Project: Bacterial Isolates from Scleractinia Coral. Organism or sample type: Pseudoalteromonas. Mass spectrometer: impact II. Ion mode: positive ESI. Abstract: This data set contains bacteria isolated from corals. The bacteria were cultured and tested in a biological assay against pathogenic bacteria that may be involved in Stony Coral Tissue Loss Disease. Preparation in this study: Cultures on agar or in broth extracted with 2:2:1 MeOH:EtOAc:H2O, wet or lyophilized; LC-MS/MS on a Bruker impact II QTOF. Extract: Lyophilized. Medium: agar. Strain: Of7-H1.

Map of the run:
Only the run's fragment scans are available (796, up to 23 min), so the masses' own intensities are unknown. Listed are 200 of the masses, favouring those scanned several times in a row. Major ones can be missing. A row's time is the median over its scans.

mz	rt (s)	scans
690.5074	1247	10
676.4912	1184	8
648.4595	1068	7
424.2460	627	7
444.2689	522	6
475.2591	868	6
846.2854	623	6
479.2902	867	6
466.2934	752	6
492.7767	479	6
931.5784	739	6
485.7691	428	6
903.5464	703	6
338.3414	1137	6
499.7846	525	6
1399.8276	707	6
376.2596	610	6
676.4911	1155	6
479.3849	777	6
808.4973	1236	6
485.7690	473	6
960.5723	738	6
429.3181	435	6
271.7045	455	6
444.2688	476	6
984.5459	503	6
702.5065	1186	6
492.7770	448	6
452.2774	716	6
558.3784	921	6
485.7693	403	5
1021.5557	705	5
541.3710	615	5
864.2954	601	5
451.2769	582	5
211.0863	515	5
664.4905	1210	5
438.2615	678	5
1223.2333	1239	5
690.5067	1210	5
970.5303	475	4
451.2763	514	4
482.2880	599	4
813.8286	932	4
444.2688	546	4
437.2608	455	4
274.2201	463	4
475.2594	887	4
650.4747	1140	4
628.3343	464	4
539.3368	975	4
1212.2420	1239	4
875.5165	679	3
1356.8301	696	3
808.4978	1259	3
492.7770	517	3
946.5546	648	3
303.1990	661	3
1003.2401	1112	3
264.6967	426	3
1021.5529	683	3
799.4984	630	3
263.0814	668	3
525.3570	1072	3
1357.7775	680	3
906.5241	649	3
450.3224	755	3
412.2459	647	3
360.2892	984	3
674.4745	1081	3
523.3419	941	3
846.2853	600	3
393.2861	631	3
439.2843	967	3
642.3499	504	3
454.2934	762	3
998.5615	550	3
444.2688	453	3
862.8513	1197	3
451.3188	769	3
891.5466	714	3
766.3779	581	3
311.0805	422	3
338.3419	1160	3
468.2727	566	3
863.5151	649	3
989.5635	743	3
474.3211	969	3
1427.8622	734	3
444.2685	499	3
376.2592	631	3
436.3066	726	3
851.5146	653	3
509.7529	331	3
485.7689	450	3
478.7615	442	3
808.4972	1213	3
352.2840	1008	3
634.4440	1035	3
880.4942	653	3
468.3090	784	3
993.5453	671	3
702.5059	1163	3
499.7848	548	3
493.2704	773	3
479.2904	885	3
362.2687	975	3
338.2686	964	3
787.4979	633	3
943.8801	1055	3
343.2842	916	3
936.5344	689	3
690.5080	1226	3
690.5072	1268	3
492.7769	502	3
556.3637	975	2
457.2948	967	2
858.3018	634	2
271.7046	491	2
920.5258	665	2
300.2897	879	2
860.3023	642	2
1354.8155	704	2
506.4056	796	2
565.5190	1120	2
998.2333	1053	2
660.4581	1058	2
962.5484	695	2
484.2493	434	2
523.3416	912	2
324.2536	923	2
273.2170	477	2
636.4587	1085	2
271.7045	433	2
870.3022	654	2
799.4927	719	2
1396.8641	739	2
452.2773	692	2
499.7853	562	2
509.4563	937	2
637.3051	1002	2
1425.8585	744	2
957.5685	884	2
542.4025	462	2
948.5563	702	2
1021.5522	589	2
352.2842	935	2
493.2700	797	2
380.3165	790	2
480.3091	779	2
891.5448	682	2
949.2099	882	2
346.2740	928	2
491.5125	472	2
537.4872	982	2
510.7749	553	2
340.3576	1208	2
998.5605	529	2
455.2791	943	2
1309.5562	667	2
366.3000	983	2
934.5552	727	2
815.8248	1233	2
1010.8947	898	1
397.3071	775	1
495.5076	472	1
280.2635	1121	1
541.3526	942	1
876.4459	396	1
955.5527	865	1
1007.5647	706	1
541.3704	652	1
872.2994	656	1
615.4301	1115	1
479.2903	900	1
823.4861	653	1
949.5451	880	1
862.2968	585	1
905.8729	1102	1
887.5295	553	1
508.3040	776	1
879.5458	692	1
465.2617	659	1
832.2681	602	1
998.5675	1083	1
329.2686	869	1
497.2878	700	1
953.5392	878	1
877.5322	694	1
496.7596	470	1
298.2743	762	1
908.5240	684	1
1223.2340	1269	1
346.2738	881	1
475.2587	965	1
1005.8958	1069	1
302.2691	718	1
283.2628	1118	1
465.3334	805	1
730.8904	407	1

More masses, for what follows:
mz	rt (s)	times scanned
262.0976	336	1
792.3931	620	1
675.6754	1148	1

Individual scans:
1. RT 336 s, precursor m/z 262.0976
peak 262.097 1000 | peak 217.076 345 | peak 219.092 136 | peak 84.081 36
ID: [M+H]+ of C16H11N3O; best candidate, uncertain: 10H-indolo[3,2-b]quinoline-11-carboxamide, NC(=O)c1c2ccccc2nc2c1[nH]c1ccccc12. Confidence 0.63.
Peaks:
m/z 217.076 C15H9N2+ (loss of CH3NO)
m/z 219.092 C15H11N2+ (loss of HNCO)
m/z 262.097 C16H12N3O+ (precursor)
Ranked candidates for C16H11N3O [M+H]+:
0.63 10H-indolo[3,2-b]quinoline-11-carboxamide, NC(=O)c1c2ccccc2nc2c1[nH]c1ccccc12
0.37 none of these

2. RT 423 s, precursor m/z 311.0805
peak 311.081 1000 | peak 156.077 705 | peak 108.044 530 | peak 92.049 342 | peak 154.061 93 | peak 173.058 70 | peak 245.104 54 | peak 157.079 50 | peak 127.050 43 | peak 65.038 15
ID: C12H14N4O4S, seen as [M+H]+. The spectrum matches Sulfadimethoxine, COc1cc(NS(=O)(=O)c2ccc(N)cc2)nc(OC)n1 (MSI level 2).
Peaks:
m/z 65.038 C5H5+
m/z 92.049 C6H6N+
m/z 108.044 C6H6NO+
m/z 127.050 C5H7N2O2+ (loss of C7H8N2O2S)
m/z 154.061 C6H8N3O2+ (loss of C6H7NO2S)
m/z 156.077 C6H10N3O2+ (loss of C6H5NO2S)
m/z 245.104 C12H13N4O2+ (loss of H2O2S)
m/z 311.081 C12H15N4O4S+ (precursor)

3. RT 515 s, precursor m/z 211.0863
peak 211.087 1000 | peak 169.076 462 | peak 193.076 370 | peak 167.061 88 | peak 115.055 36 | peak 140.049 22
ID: Likely 1-acetyl beta carboline, CC(=O)c1nccc2c1[nH]c1ccccc12 (C13H10N2O, [M+H]+). Confidence 0.74.
Peaks:
m/z 115.055 C9H7+ (loss of C4H4N2O)
m/z 140.049 C10H6N+ (loss of C3H5NO)
m/z 167.061 C11H7N2+ (loss of C2H4O)
m/z 169.076 C11H9N2+ (loss of C2H2O)
m/z 193.076 C13H9N2+ (loss of H2O)
m/z 211.087 C13H11N2O+ (precursor)
Ranked candidates for C13H10N2O [M+H]+:
0.74 1-acetyl beta carboline, CC(=O)c1nccc2c1[nH]c1ccccc12
0.05 1-(3H-benzo[e]benzimidazol-2-yl)ethanone, CC(=O)c1nc2c(ccc3ccccc32)[nH]1
0.21 none of these

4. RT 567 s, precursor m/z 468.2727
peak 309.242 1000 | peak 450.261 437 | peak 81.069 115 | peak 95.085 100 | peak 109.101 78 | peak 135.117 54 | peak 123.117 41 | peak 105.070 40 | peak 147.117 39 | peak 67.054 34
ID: A weak lead: LPE 16:1;O, C21H42NO8P, [M+H]+. Confidence 0.61.
Peaks:
m/z 81.069 C6H9+
m/z 95.085 C7H11+
m/z 109.101 C8H13+
m/z 123.117 C9H15+
m/z 135.117 C10H15+
m/z 309.242 C19H33O3+
m/z 450.261 C21H41NO7P+ (loss of H2O)

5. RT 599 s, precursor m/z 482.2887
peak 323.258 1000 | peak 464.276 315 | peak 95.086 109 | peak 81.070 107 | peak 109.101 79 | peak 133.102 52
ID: A weak lead: LPE 17:1;O, C22H44NO8P, [M+H]+. Confidence 0.71.
Peaks:
m/z 81.070 C6H9+
m/z 95.086 C7H11+
m/z 109.101 C8H13+
m/z 133.102 C10H13+
m/z 323.258 C20H35O3+
m/z 464.276 C22H43NO7P+ (loss of H2O)

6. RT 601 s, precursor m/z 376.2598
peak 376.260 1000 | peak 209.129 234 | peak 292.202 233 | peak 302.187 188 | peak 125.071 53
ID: Likely CC(C)(C)C(=O)Nc1cc(NC(=O)C(C)(C)C)cc(NC(=O)C(C)(C)C)c1 (C21H33N3O3, [M+H]+). Confidence 0.72.
Peaks:
m/z 125.071 C6H9N2O+
m/z 209.129 C11H17N2O2+ (loss of C10H17NO)
m/z 292.202 C16H26N3O2+ (loss of C5H8O)
m/z 376.260 C21H34N3O3+ (precursor)
Ranked candidates for C21H33N3O3 [M+H]+:
0.72 CC(C)(C)C(=O)Nc1cc(NC(=O)C(C)(C)C)cc(NC(=O)C(C)(C)C)c1
0.28 none of these

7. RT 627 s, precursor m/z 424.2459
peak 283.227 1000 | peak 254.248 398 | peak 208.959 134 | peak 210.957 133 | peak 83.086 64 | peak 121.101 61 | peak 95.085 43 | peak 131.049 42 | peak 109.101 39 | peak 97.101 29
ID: Lipid: LPE 14:1 (C19H38NO7P, [M+H]+). Double-bond position and branching are not determined.
Peaks:
m/z 83.086 C6H11+
m/z 95.085 C7H11+
m/z 121.101 C9H13+
m/z 131.049 C9H7O+
m/z 254.248 C16H32NO+ (loss of C3H7O6P)
m/z 283.227 C17H31O3+ (loss of C2H8NO4P)

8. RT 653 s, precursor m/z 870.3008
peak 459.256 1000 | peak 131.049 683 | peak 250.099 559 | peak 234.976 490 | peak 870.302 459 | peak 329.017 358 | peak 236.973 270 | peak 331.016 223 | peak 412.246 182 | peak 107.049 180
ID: [M+H]+ of C40H52BrN7O10; a weak lead is Bromoalterochromide B', CC(C)CC1NC(=O)C(CC(N)=O)NC(=O)C(CC(N)=O)NC(=O)C(C(C)C)NC(=O)C(NC(=O)C=CC=CC=CC=CC=Cc2ccc(O)c(Br)c2)C(C)OC1=O or something close to it. Confidence 0.50.
Peaks:
m/z 107.049 C7H7O+
m/z 131.049 C9H7O+
m/z 234.976 C11H8BrO+
m/z 870.302 C40H53BrN7O10+ (precursor)

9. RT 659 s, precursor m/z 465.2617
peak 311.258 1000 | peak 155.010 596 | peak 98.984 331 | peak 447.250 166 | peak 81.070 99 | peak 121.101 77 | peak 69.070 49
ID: A weak lead: LPG 16:1, C22H43O9P, [M+H-H2O]+. Confidence 0.59.
Peaks:
m/z 69.070 C5H9+
m/z 81.070 C6H9+
m/z 98.984 H4O4P+
m/z 121.101 C9H13+
m/z 155.010 C3H8O5P+
m/z 311.258 C19H35O3+ (loss of C3H7O5P)
m/z 447.250 C22H40O7P+ (loss of H2O)

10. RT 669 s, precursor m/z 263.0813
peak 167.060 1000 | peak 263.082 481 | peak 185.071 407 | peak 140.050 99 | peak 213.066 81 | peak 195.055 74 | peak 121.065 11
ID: [M+H]+ of C16H10N2O2; best candidate, uncertain: furan-2-yl(9H-pyrido[3,4-b]indol-1-yl)methanone, O=C(c1ccco1)c1nccc2c1[nH]c1ccccc12. Confidence 0.66.
Peaks:
m/z 140.050 C10H6N+ (loss of C6H5NO2)
m/z 167.060 C11H7N2+ (loss of C5H4O2)
m/z 195.055 C12H7N2O+ (loss of C4H4O)
m/z 213.066 C12H9N2O2+ (loss of C4H2)
m/z 263.082 C16H11N2O2+ (precursor)
Ranked candidates for C16H10N2O2 [M+H]+:
0.66 furan-2-yl(9H-pyrido[3,4-b]indol-1-yl)methanone, O=C(c1ccco1)c1nccc2c1[nH]c1ccccc12
0.03 furan-2-yl(pyrrolo[1,2-a]quinoxalin-4-yl)methanone, O=C(c1ccco1)c1nc2ccccc2n2cccc12
0.31 none of these

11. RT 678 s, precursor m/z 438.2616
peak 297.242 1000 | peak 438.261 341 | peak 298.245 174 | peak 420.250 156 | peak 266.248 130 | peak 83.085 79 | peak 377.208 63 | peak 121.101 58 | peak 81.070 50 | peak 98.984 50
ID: Lipid: LPE 15:1 (C20H40NO7P, [M+H]+). The chain is known only by its carbons and double bonds.
Peaks:
m/z 81.070 C6H9+
m/z 83.085 C6H11+
m/z 98.984 H4O4P+
m/z 121.101 C9H13+
m/z 266.248 C17H32NO+ (loss of C3H9O6P)
m/z 297.242 C18H33O3+ (loss of C2H8NO4P)
m/z 377.208 C18H34O6P+ (loss of C2H7NO)
m/z 420.250 C20H39NO6P+ (loss of H2O)
m/z 438.261 C20H41NO7P+ (precursor)

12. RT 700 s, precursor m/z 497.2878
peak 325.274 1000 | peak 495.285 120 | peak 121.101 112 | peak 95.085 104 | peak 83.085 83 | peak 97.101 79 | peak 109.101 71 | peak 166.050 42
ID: A weak lead: LPG 17:1, C23H45O9P, [M+H]+. Confidence 0.70.
Peaks:
m/z 83.085 C6H11+
m/z 95.085 C7H11+
m/z 97.101 C7H13+
m/z 109.101 C8H13+
m/z 121.101 C9H13+
m/z 325.274 C20H37O3+ (loss of C3H9O6P)

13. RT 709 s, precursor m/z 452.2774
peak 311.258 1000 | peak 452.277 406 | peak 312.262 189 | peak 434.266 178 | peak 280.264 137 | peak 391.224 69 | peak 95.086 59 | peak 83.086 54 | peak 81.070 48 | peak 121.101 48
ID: Fragments are those of a lysophosphatidylethanolamine. Mass fits LPE 16:1, C21H42NO7P, as [M+H]+.
Peaks:
m/z 81.070 C6H9+
m/z 83.086 C6H11+
m/z 95.086 C7H11+
m/z 121.101 C9H13+
m/z 280.264 C18H34NO+ (loss of C3H9O6P)
m/z 311.258 C19H35O3+ (loss of C2H8NO4P)
m/z 391.224 C19H36O6P+ (loss of C2H7NO)
m/z 434.266 C21H41NO6P+ (loss of H2O)
m/z 452.277 C21H43NO7P+ (precursor)

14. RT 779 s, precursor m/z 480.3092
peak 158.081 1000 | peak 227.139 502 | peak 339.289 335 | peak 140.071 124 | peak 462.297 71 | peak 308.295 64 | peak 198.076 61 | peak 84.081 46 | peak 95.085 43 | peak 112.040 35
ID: lysophosphatidylethanolamine; LPE 18:1; C23H46NO7P; [M+H]+.
Peaks:
m/z 84.081 C5H10N+
m/z 95.085 C7H11+
m/z 140.071 C7H10NO2+
m/z 158.081 C7H12NO3+
m/z 198.076 C9H12NO4+
m/z 308.295 C20H38NO+ (loss of C3H9O6P)
m/z 339.289 C21H39O3+ (loss of C2H8NO4P)
m/z 462.297 C23H45NO6P+ (loss of H2O)

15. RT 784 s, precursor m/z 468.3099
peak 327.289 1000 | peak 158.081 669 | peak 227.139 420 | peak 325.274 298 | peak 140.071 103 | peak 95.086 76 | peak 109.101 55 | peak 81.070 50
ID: Lipid: LPE 17:0 (C22H46NO7P, [M+H]+). Branching and the place of the chain on the backbone are not determined.
Peaks:
m/z 81.070 C6H9+
m/z 95.086 C7H11+
m/z 109.101 C8H13+
m/z 140.071 C7H10NO2+
m/z 158.081 C7H12NO3+
m/z 227.139 C9H24O4P+
m/z 325.274 C20H37O3+
m/z 327.289 C20H39O3+ (loss of C2H8NO4P)

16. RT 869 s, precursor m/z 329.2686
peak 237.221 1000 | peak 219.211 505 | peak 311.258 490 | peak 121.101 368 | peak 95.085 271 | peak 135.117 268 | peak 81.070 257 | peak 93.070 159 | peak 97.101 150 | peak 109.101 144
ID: Likely the lipid MG 16:1 (C19H36O4, [M+H]+). Confidence 0.76.
Peaks:
m/z 81.070 C6H9+
m/z 93.070 C7H9+
m/z 95.085 C7H11+
m/z 97.101 C7H13+
m/z 109.101 C8H13+
m/z 121.101 C9H13+
m/z 135.117 C10H15+
m/z 219.211 C16H27+
m/z 237.221 C16H29O+ (loss of C3H8O3)
m/z 311.258 C19H35O3+ (loss of H2O)

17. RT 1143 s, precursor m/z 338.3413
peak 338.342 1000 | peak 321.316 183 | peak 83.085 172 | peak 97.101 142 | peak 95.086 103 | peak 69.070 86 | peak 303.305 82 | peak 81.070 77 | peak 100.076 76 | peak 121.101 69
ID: C22H43NO, [M+H]+: FA 22:1 amide or an isomer (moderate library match). The chain is known only by its carbons and double bonds.
Peaks:
m/z 69.070 C5H9+
m/z 81.070 C6H9+
m/z 83.085 C6H11+
m/z 95.086 C7H11+
m/z 97.101 C7H13+
m/z 100.076 C5H10NO+
m/z 121.101 C9H13+
m/z 303.305 C22H39+ (loss of H2O + NH3)
m/z 321.316 C22H41O+ (loss of NH3)
m/z 338.342 C22H44NO+ (precursor)

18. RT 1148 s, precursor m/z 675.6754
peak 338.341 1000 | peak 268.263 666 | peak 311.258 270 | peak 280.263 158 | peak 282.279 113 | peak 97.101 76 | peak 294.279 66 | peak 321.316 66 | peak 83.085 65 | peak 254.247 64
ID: A weak lead: FA 22:1 amide, C22H43NO, [2M+H]+. This ion alone may not settle the call. Confidence 0.84.
Peaks:
m/z 83.085 C6H11+
m/z 97.101 C7H13+
m/z 254.247 C16H32NO+
m/z 268.263 C17H34NO+
m/z 280.263 C18H34NO+
m/z 282.279 C18H36NO+
m/z 294.279 C19H36NO+
m/z 321.316 C22H41O+
m/z 338.341 C22H44NO+

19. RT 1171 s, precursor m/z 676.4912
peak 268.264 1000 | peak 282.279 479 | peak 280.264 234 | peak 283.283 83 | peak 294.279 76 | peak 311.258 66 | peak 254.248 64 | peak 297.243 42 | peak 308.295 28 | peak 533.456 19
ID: Likely the lipid PE 31:1 (C36H70NO8P, [M+H]+). Confidence 0.84.
Peaks:
m/z 254.248 C16H32NO+
m/z 268.264 C17H34NO+
m/z 280.264 C18H34NO+
m/z 282.279 C18H36NO+
m/z 294.279 C19H36NO+
m/z 297.243 C18H33O3+
m/z 311.258 C19H35O3+

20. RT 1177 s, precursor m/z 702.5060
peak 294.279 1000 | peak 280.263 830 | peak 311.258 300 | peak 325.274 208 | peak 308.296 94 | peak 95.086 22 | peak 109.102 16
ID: [M+H]+ of C38H72NO8P; a weak lead is CCCCCCC=CCCCCCCCC(=O)OCC(O)COP(=O)(O)OCCNC(=O)CCCCCCCC=CCCCCCCC or something close to it. Confidence 0.52.
Peaks:
m/z 280.263 C18H34NO+
m/z 294.279 C19H36NO+
m/z 308.296 C20H38NO+
m/z 311.258 C19H35O3+
m/z 325.274 C20H37O3+
Ranked candidates for C38H72NO8P [M+H]+:
0.36 CCCCCCC=CCCCCCCCC(=O)OCC(O)COP(=O)(O)OCCNC(=O)CCCCCCCC=CCCCCCCC
0.23 CCCCCCC=CCCCCCCCC(=O)NCCOP(=O)(O)OCC(O)COC(=O)CCCCCCCC=CCCCCCCC
0.41 none of these

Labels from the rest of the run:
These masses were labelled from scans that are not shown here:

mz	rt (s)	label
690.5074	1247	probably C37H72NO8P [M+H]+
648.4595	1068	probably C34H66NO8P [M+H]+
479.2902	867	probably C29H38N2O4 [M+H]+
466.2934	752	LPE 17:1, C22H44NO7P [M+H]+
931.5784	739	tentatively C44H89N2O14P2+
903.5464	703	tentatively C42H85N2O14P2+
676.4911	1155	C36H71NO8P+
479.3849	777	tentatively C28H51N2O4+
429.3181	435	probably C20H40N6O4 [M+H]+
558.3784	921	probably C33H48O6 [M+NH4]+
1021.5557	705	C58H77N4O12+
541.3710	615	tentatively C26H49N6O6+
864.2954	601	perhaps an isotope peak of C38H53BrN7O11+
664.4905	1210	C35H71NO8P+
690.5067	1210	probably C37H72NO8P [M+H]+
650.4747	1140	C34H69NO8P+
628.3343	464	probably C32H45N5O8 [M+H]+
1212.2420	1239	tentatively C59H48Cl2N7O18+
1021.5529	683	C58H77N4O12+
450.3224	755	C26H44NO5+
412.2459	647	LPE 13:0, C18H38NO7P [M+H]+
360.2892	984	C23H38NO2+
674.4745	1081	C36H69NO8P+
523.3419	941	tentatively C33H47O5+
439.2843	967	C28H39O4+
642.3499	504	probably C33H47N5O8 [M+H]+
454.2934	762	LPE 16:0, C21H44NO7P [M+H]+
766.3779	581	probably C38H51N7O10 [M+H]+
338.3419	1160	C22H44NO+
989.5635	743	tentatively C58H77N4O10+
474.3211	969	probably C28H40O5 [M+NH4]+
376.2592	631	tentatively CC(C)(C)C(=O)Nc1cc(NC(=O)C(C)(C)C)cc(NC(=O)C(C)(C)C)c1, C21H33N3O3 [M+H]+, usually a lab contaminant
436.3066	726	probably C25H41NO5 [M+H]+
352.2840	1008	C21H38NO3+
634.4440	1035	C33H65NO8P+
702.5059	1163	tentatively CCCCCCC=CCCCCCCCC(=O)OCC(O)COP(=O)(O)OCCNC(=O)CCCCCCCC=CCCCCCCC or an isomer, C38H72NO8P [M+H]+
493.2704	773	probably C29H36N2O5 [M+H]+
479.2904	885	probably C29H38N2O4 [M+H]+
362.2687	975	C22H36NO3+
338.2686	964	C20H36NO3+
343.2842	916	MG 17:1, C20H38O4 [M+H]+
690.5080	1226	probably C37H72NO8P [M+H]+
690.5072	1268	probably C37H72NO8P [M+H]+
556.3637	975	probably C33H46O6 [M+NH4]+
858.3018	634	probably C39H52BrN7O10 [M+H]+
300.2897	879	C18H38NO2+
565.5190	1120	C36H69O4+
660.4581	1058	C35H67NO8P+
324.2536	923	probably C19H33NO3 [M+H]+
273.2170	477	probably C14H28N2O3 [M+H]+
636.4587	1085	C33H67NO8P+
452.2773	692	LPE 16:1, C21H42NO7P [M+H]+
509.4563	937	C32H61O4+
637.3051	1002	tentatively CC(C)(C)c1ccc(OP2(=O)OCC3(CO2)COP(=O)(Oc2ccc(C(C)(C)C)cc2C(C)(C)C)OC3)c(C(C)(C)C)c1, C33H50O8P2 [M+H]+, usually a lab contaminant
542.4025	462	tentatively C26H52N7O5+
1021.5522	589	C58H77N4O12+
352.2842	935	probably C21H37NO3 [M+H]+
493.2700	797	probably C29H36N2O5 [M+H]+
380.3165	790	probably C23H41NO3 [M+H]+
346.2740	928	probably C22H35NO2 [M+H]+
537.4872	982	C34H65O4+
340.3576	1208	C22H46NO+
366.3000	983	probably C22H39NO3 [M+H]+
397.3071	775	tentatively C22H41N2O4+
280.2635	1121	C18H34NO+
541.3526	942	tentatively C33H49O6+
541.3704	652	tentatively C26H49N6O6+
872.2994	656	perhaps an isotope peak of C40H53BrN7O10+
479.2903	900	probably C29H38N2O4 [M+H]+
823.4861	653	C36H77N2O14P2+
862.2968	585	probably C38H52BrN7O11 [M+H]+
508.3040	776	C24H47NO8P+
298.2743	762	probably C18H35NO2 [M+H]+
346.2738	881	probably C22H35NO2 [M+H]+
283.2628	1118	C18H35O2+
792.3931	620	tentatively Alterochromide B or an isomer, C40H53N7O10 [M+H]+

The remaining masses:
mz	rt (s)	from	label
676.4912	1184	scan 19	likely PE 31:1, C36H70NO8P [M+H]+
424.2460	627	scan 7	LPE 14:1, C19H38NO7P [M+H]+
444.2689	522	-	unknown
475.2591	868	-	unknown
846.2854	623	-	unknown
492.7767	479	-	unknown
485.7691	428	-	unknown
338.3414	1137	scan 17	tentatively FA 22:1 amide or an isomer, C22H43NO [M+H]+, usually a lab contaminant
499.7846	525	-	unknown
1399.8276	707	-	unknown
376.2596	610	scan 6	likely CC(C)(C)C(=O)Nc1cc(NC(=O)C(C)(C)C)cc(NC(=O)C(C)(C)C)c1, C21H33N3O3 [M+H]+, usually a lab contaminant
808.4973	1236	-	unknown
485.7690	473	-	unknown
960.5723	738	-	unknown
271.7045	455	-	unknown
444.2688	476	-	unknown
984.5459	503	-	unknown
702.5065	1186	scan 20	tentatively CCCCCCC=CCCCCCCCC(=O)OCC(O)COP(=O)(O)OCCNC(=O)CCCCCCCC=CCCCCCCC or an isomer, C38H72NO8P [M+H]+
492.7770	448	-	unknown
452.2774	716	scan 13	LPE 16:1, C21H42NO7P [M+H]+
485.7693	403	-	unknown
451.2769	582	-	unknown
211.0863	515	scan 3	likely 1-acetyl beta carboline, C13H10N2O [M+H]+
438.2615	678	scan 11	LPE 15:1, C20H40NO7P [M+H]+
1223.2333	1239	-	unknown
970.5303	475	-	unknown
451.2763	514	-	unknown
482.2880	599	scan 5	tentatively LPE 17:1;O, C22H44NO8P [M+H]+
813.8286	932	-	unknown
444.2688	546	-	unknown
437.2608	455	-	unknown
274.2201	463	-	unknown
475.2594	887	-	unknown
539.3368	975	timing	probably [M+H]+ of the molecule that gives 556.3637 (C33H46O6)
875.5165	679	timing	probably [2M+H]+ of the molecule that gives 438.2615 (LPE 15:1)
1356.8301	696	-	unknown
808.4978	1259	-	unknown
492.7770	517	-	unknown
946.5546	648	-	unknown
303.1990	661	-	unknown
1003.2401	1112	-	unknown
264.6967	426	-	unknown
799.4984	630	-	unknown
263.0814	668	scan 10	tentatively furan-2-yl(9H-pyrido[3,4-b]indol-1-yl)methanone, C16H10N2O2 [M+H]+
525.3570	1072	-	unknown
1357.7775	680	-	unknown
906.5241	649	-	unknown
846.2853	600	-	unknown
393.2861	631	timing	probably [M+NH4]+ of the molecule that gives 376.2592 (C21H33N3O3), usually a lab contaminant
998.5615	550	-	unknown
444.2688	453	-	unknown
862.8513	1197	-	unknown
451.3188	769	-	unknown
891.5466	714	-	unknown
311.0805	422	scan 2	putatively Sulfadimethoxine, C12H14N4O4S [M+H]+, often an added standard
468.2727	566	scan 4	tentatively LPE 16:1;O, C21H42NO8P [M+H]+
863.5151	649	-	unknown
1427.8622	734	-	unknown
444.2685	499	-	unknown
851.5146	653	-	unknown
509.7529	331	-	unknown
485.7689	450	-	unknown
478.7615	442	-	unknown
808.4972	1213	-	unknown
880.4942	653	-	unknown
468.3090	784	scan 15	LPE 17:0, C22H46NO7P [M+H]+
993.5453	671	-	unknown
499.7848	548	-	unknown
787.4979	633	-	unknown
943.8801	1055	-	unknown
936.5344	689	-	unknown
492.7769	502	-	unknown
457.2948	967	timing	probably [M+H]+ of the molecule that gives 474.3211 (C28H40O5)
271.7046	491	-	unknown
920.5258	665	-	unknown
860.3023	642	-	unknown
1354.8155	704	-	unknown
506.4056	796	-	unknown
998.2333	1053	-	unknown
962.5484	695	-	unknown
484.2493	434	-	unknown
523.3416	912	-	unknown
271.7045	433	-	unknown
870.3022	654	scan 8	tentatively Bromoalterochromide B' or an isomer, C40H52BrN7O10 [M+H]+
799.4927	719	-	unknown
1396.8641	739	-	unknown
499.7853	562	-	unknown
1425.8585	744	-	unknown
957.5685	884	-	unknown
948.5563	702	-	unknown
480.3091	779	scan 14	LPE 18:1, C23H46NO7P [M+H]+
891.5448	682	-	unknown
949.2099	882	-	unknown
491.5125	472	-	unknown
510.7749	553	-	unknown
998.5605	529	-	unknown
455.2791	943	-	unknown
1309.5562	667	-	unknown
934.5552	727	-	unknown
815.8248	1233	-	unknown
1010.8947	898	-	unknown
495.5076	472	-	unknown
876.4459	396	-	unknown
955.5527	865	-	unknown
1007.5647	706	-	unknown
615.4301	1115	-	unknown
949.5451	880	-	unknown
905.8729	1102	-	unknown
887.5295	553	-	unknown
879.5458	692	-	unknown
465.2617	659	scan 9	tentatively LPG 16:1, C22H43O9P [M+H-H2O]+
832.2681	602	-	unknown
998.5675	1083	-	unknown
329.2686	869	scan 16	likely MG 16:1, C19H36O4 [M+H]+
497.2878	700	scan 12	tentatively LPG 17:1, C23H45O9P [M+H]+
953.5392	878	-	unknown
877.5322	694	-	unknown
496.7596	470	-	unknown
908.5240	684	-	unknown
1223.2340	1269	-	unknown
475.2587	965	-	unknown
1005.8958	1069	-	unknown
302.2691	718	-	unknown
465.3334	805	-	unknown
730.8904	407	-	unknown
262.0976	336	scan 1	tentatively 10H-indolo[3,2-b]quinoline-11-carboxamide, C16H11N3O [M+H]+
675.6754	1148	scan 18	tentatively FA 22:1 amide, C22H43NO [2M+H]+, usually a lab contaminant

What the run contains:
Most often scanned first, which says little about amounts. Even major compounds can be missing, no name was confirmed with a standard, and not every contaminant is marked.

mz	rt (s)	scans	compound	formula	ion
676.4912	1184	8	likely PE 31:1	C36H70NO8P	[M+H]+
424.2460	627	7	LPE 14:1	C19H38NO7P	[M+H]+
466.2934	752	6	LPE 17:1	C22H44NO7P	[M+H]+
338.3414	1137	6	tentatively FA 22:1 amide or an isomer, usually a lab contaminant	C22H43NO	[M+H]+
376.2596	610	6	likely CC(C)(C)C(=O)Nc1cc(NC(=O)C(C)(C)C)cc(NC(=O)C(C)(C)C)c1, usually a lab contaminant	C21H33N3O3	[M+H]+
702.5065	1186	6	tentatively CCCCCCC=CCCCCCCCC(=O)OCC(O)COP(=O)(O)OCCNC(=O)CCCCCCCC=CCCCCCCC or an isomer	C38H72NO8P	[M+H]+
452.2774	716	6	LPE 16:1	C21H42NO7P	[M+H]+
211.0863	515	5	likely 1-acetyl beta carboline	C13H10N2O	[M+H]+
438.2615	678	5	LPE 15:1	C20H40NO7P	[M+H]+
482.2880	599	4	tentatively LPE 17:1;O	C22H44NO8P	[M+H]+
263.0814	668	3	tentatively furan-2-yl(9H-pyrido[3,4-b]indol-1-yl)methanone	C16H10N2O2	[M+H]+
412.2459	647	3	LPE 13:0	C18H38NO7P	[M+H]+
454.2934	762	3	LPE 16:0	C21H44NO7P	[M+H]+
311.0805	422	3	putatively Sulfadimethoxine, often an added standard	C12H14N4O4S	[M+H]+
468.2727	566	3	tentatively LPE 16:1;O	C21H42NO8P	[M+H]+
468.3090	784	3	LPE 17:0	C22H46NO7P	[M+H]+
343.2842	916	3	MG 17:1	C20H38O4	[M+H]+
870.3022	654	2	tentatively Bromoalterochromide B' or an isomer	C40H52BrN7O10	[M+H]+
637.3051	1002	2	tentatively CC(C)(C)c1ccc(OP2(=O)OCC3(CO2)COP(=O)(Oc2ccc(C(C)(C)C)cc2C(C)(C)C)OC3)c(C(C)(C)C)c1, usually a lab contaminant	C33H50O8P2	[M+H]+
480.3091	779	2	LPE 18:1	C23H46NO7P	[M+H]+
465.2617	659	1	tentatively LPG 16:1	C22H43O9P	[M+H-H2O]+
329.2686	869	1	likely MG 16:1	C19H36O4	[M+H]+
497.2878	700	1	tentatively LPG 17:1	C23H45O9P	[M+H]+
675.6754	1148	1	tentatively FA 22:1 amide, usually a lab contaminant	C22H43NO	[2M+H]+
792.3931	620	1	tentatively Alterochromide B or an isomer	C40H53N7O10	[M+H]+
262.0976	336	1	tentatively 10H-indolo[3,2-b]quinoline-11-carboxamide	C16H11N3O	[M+H]+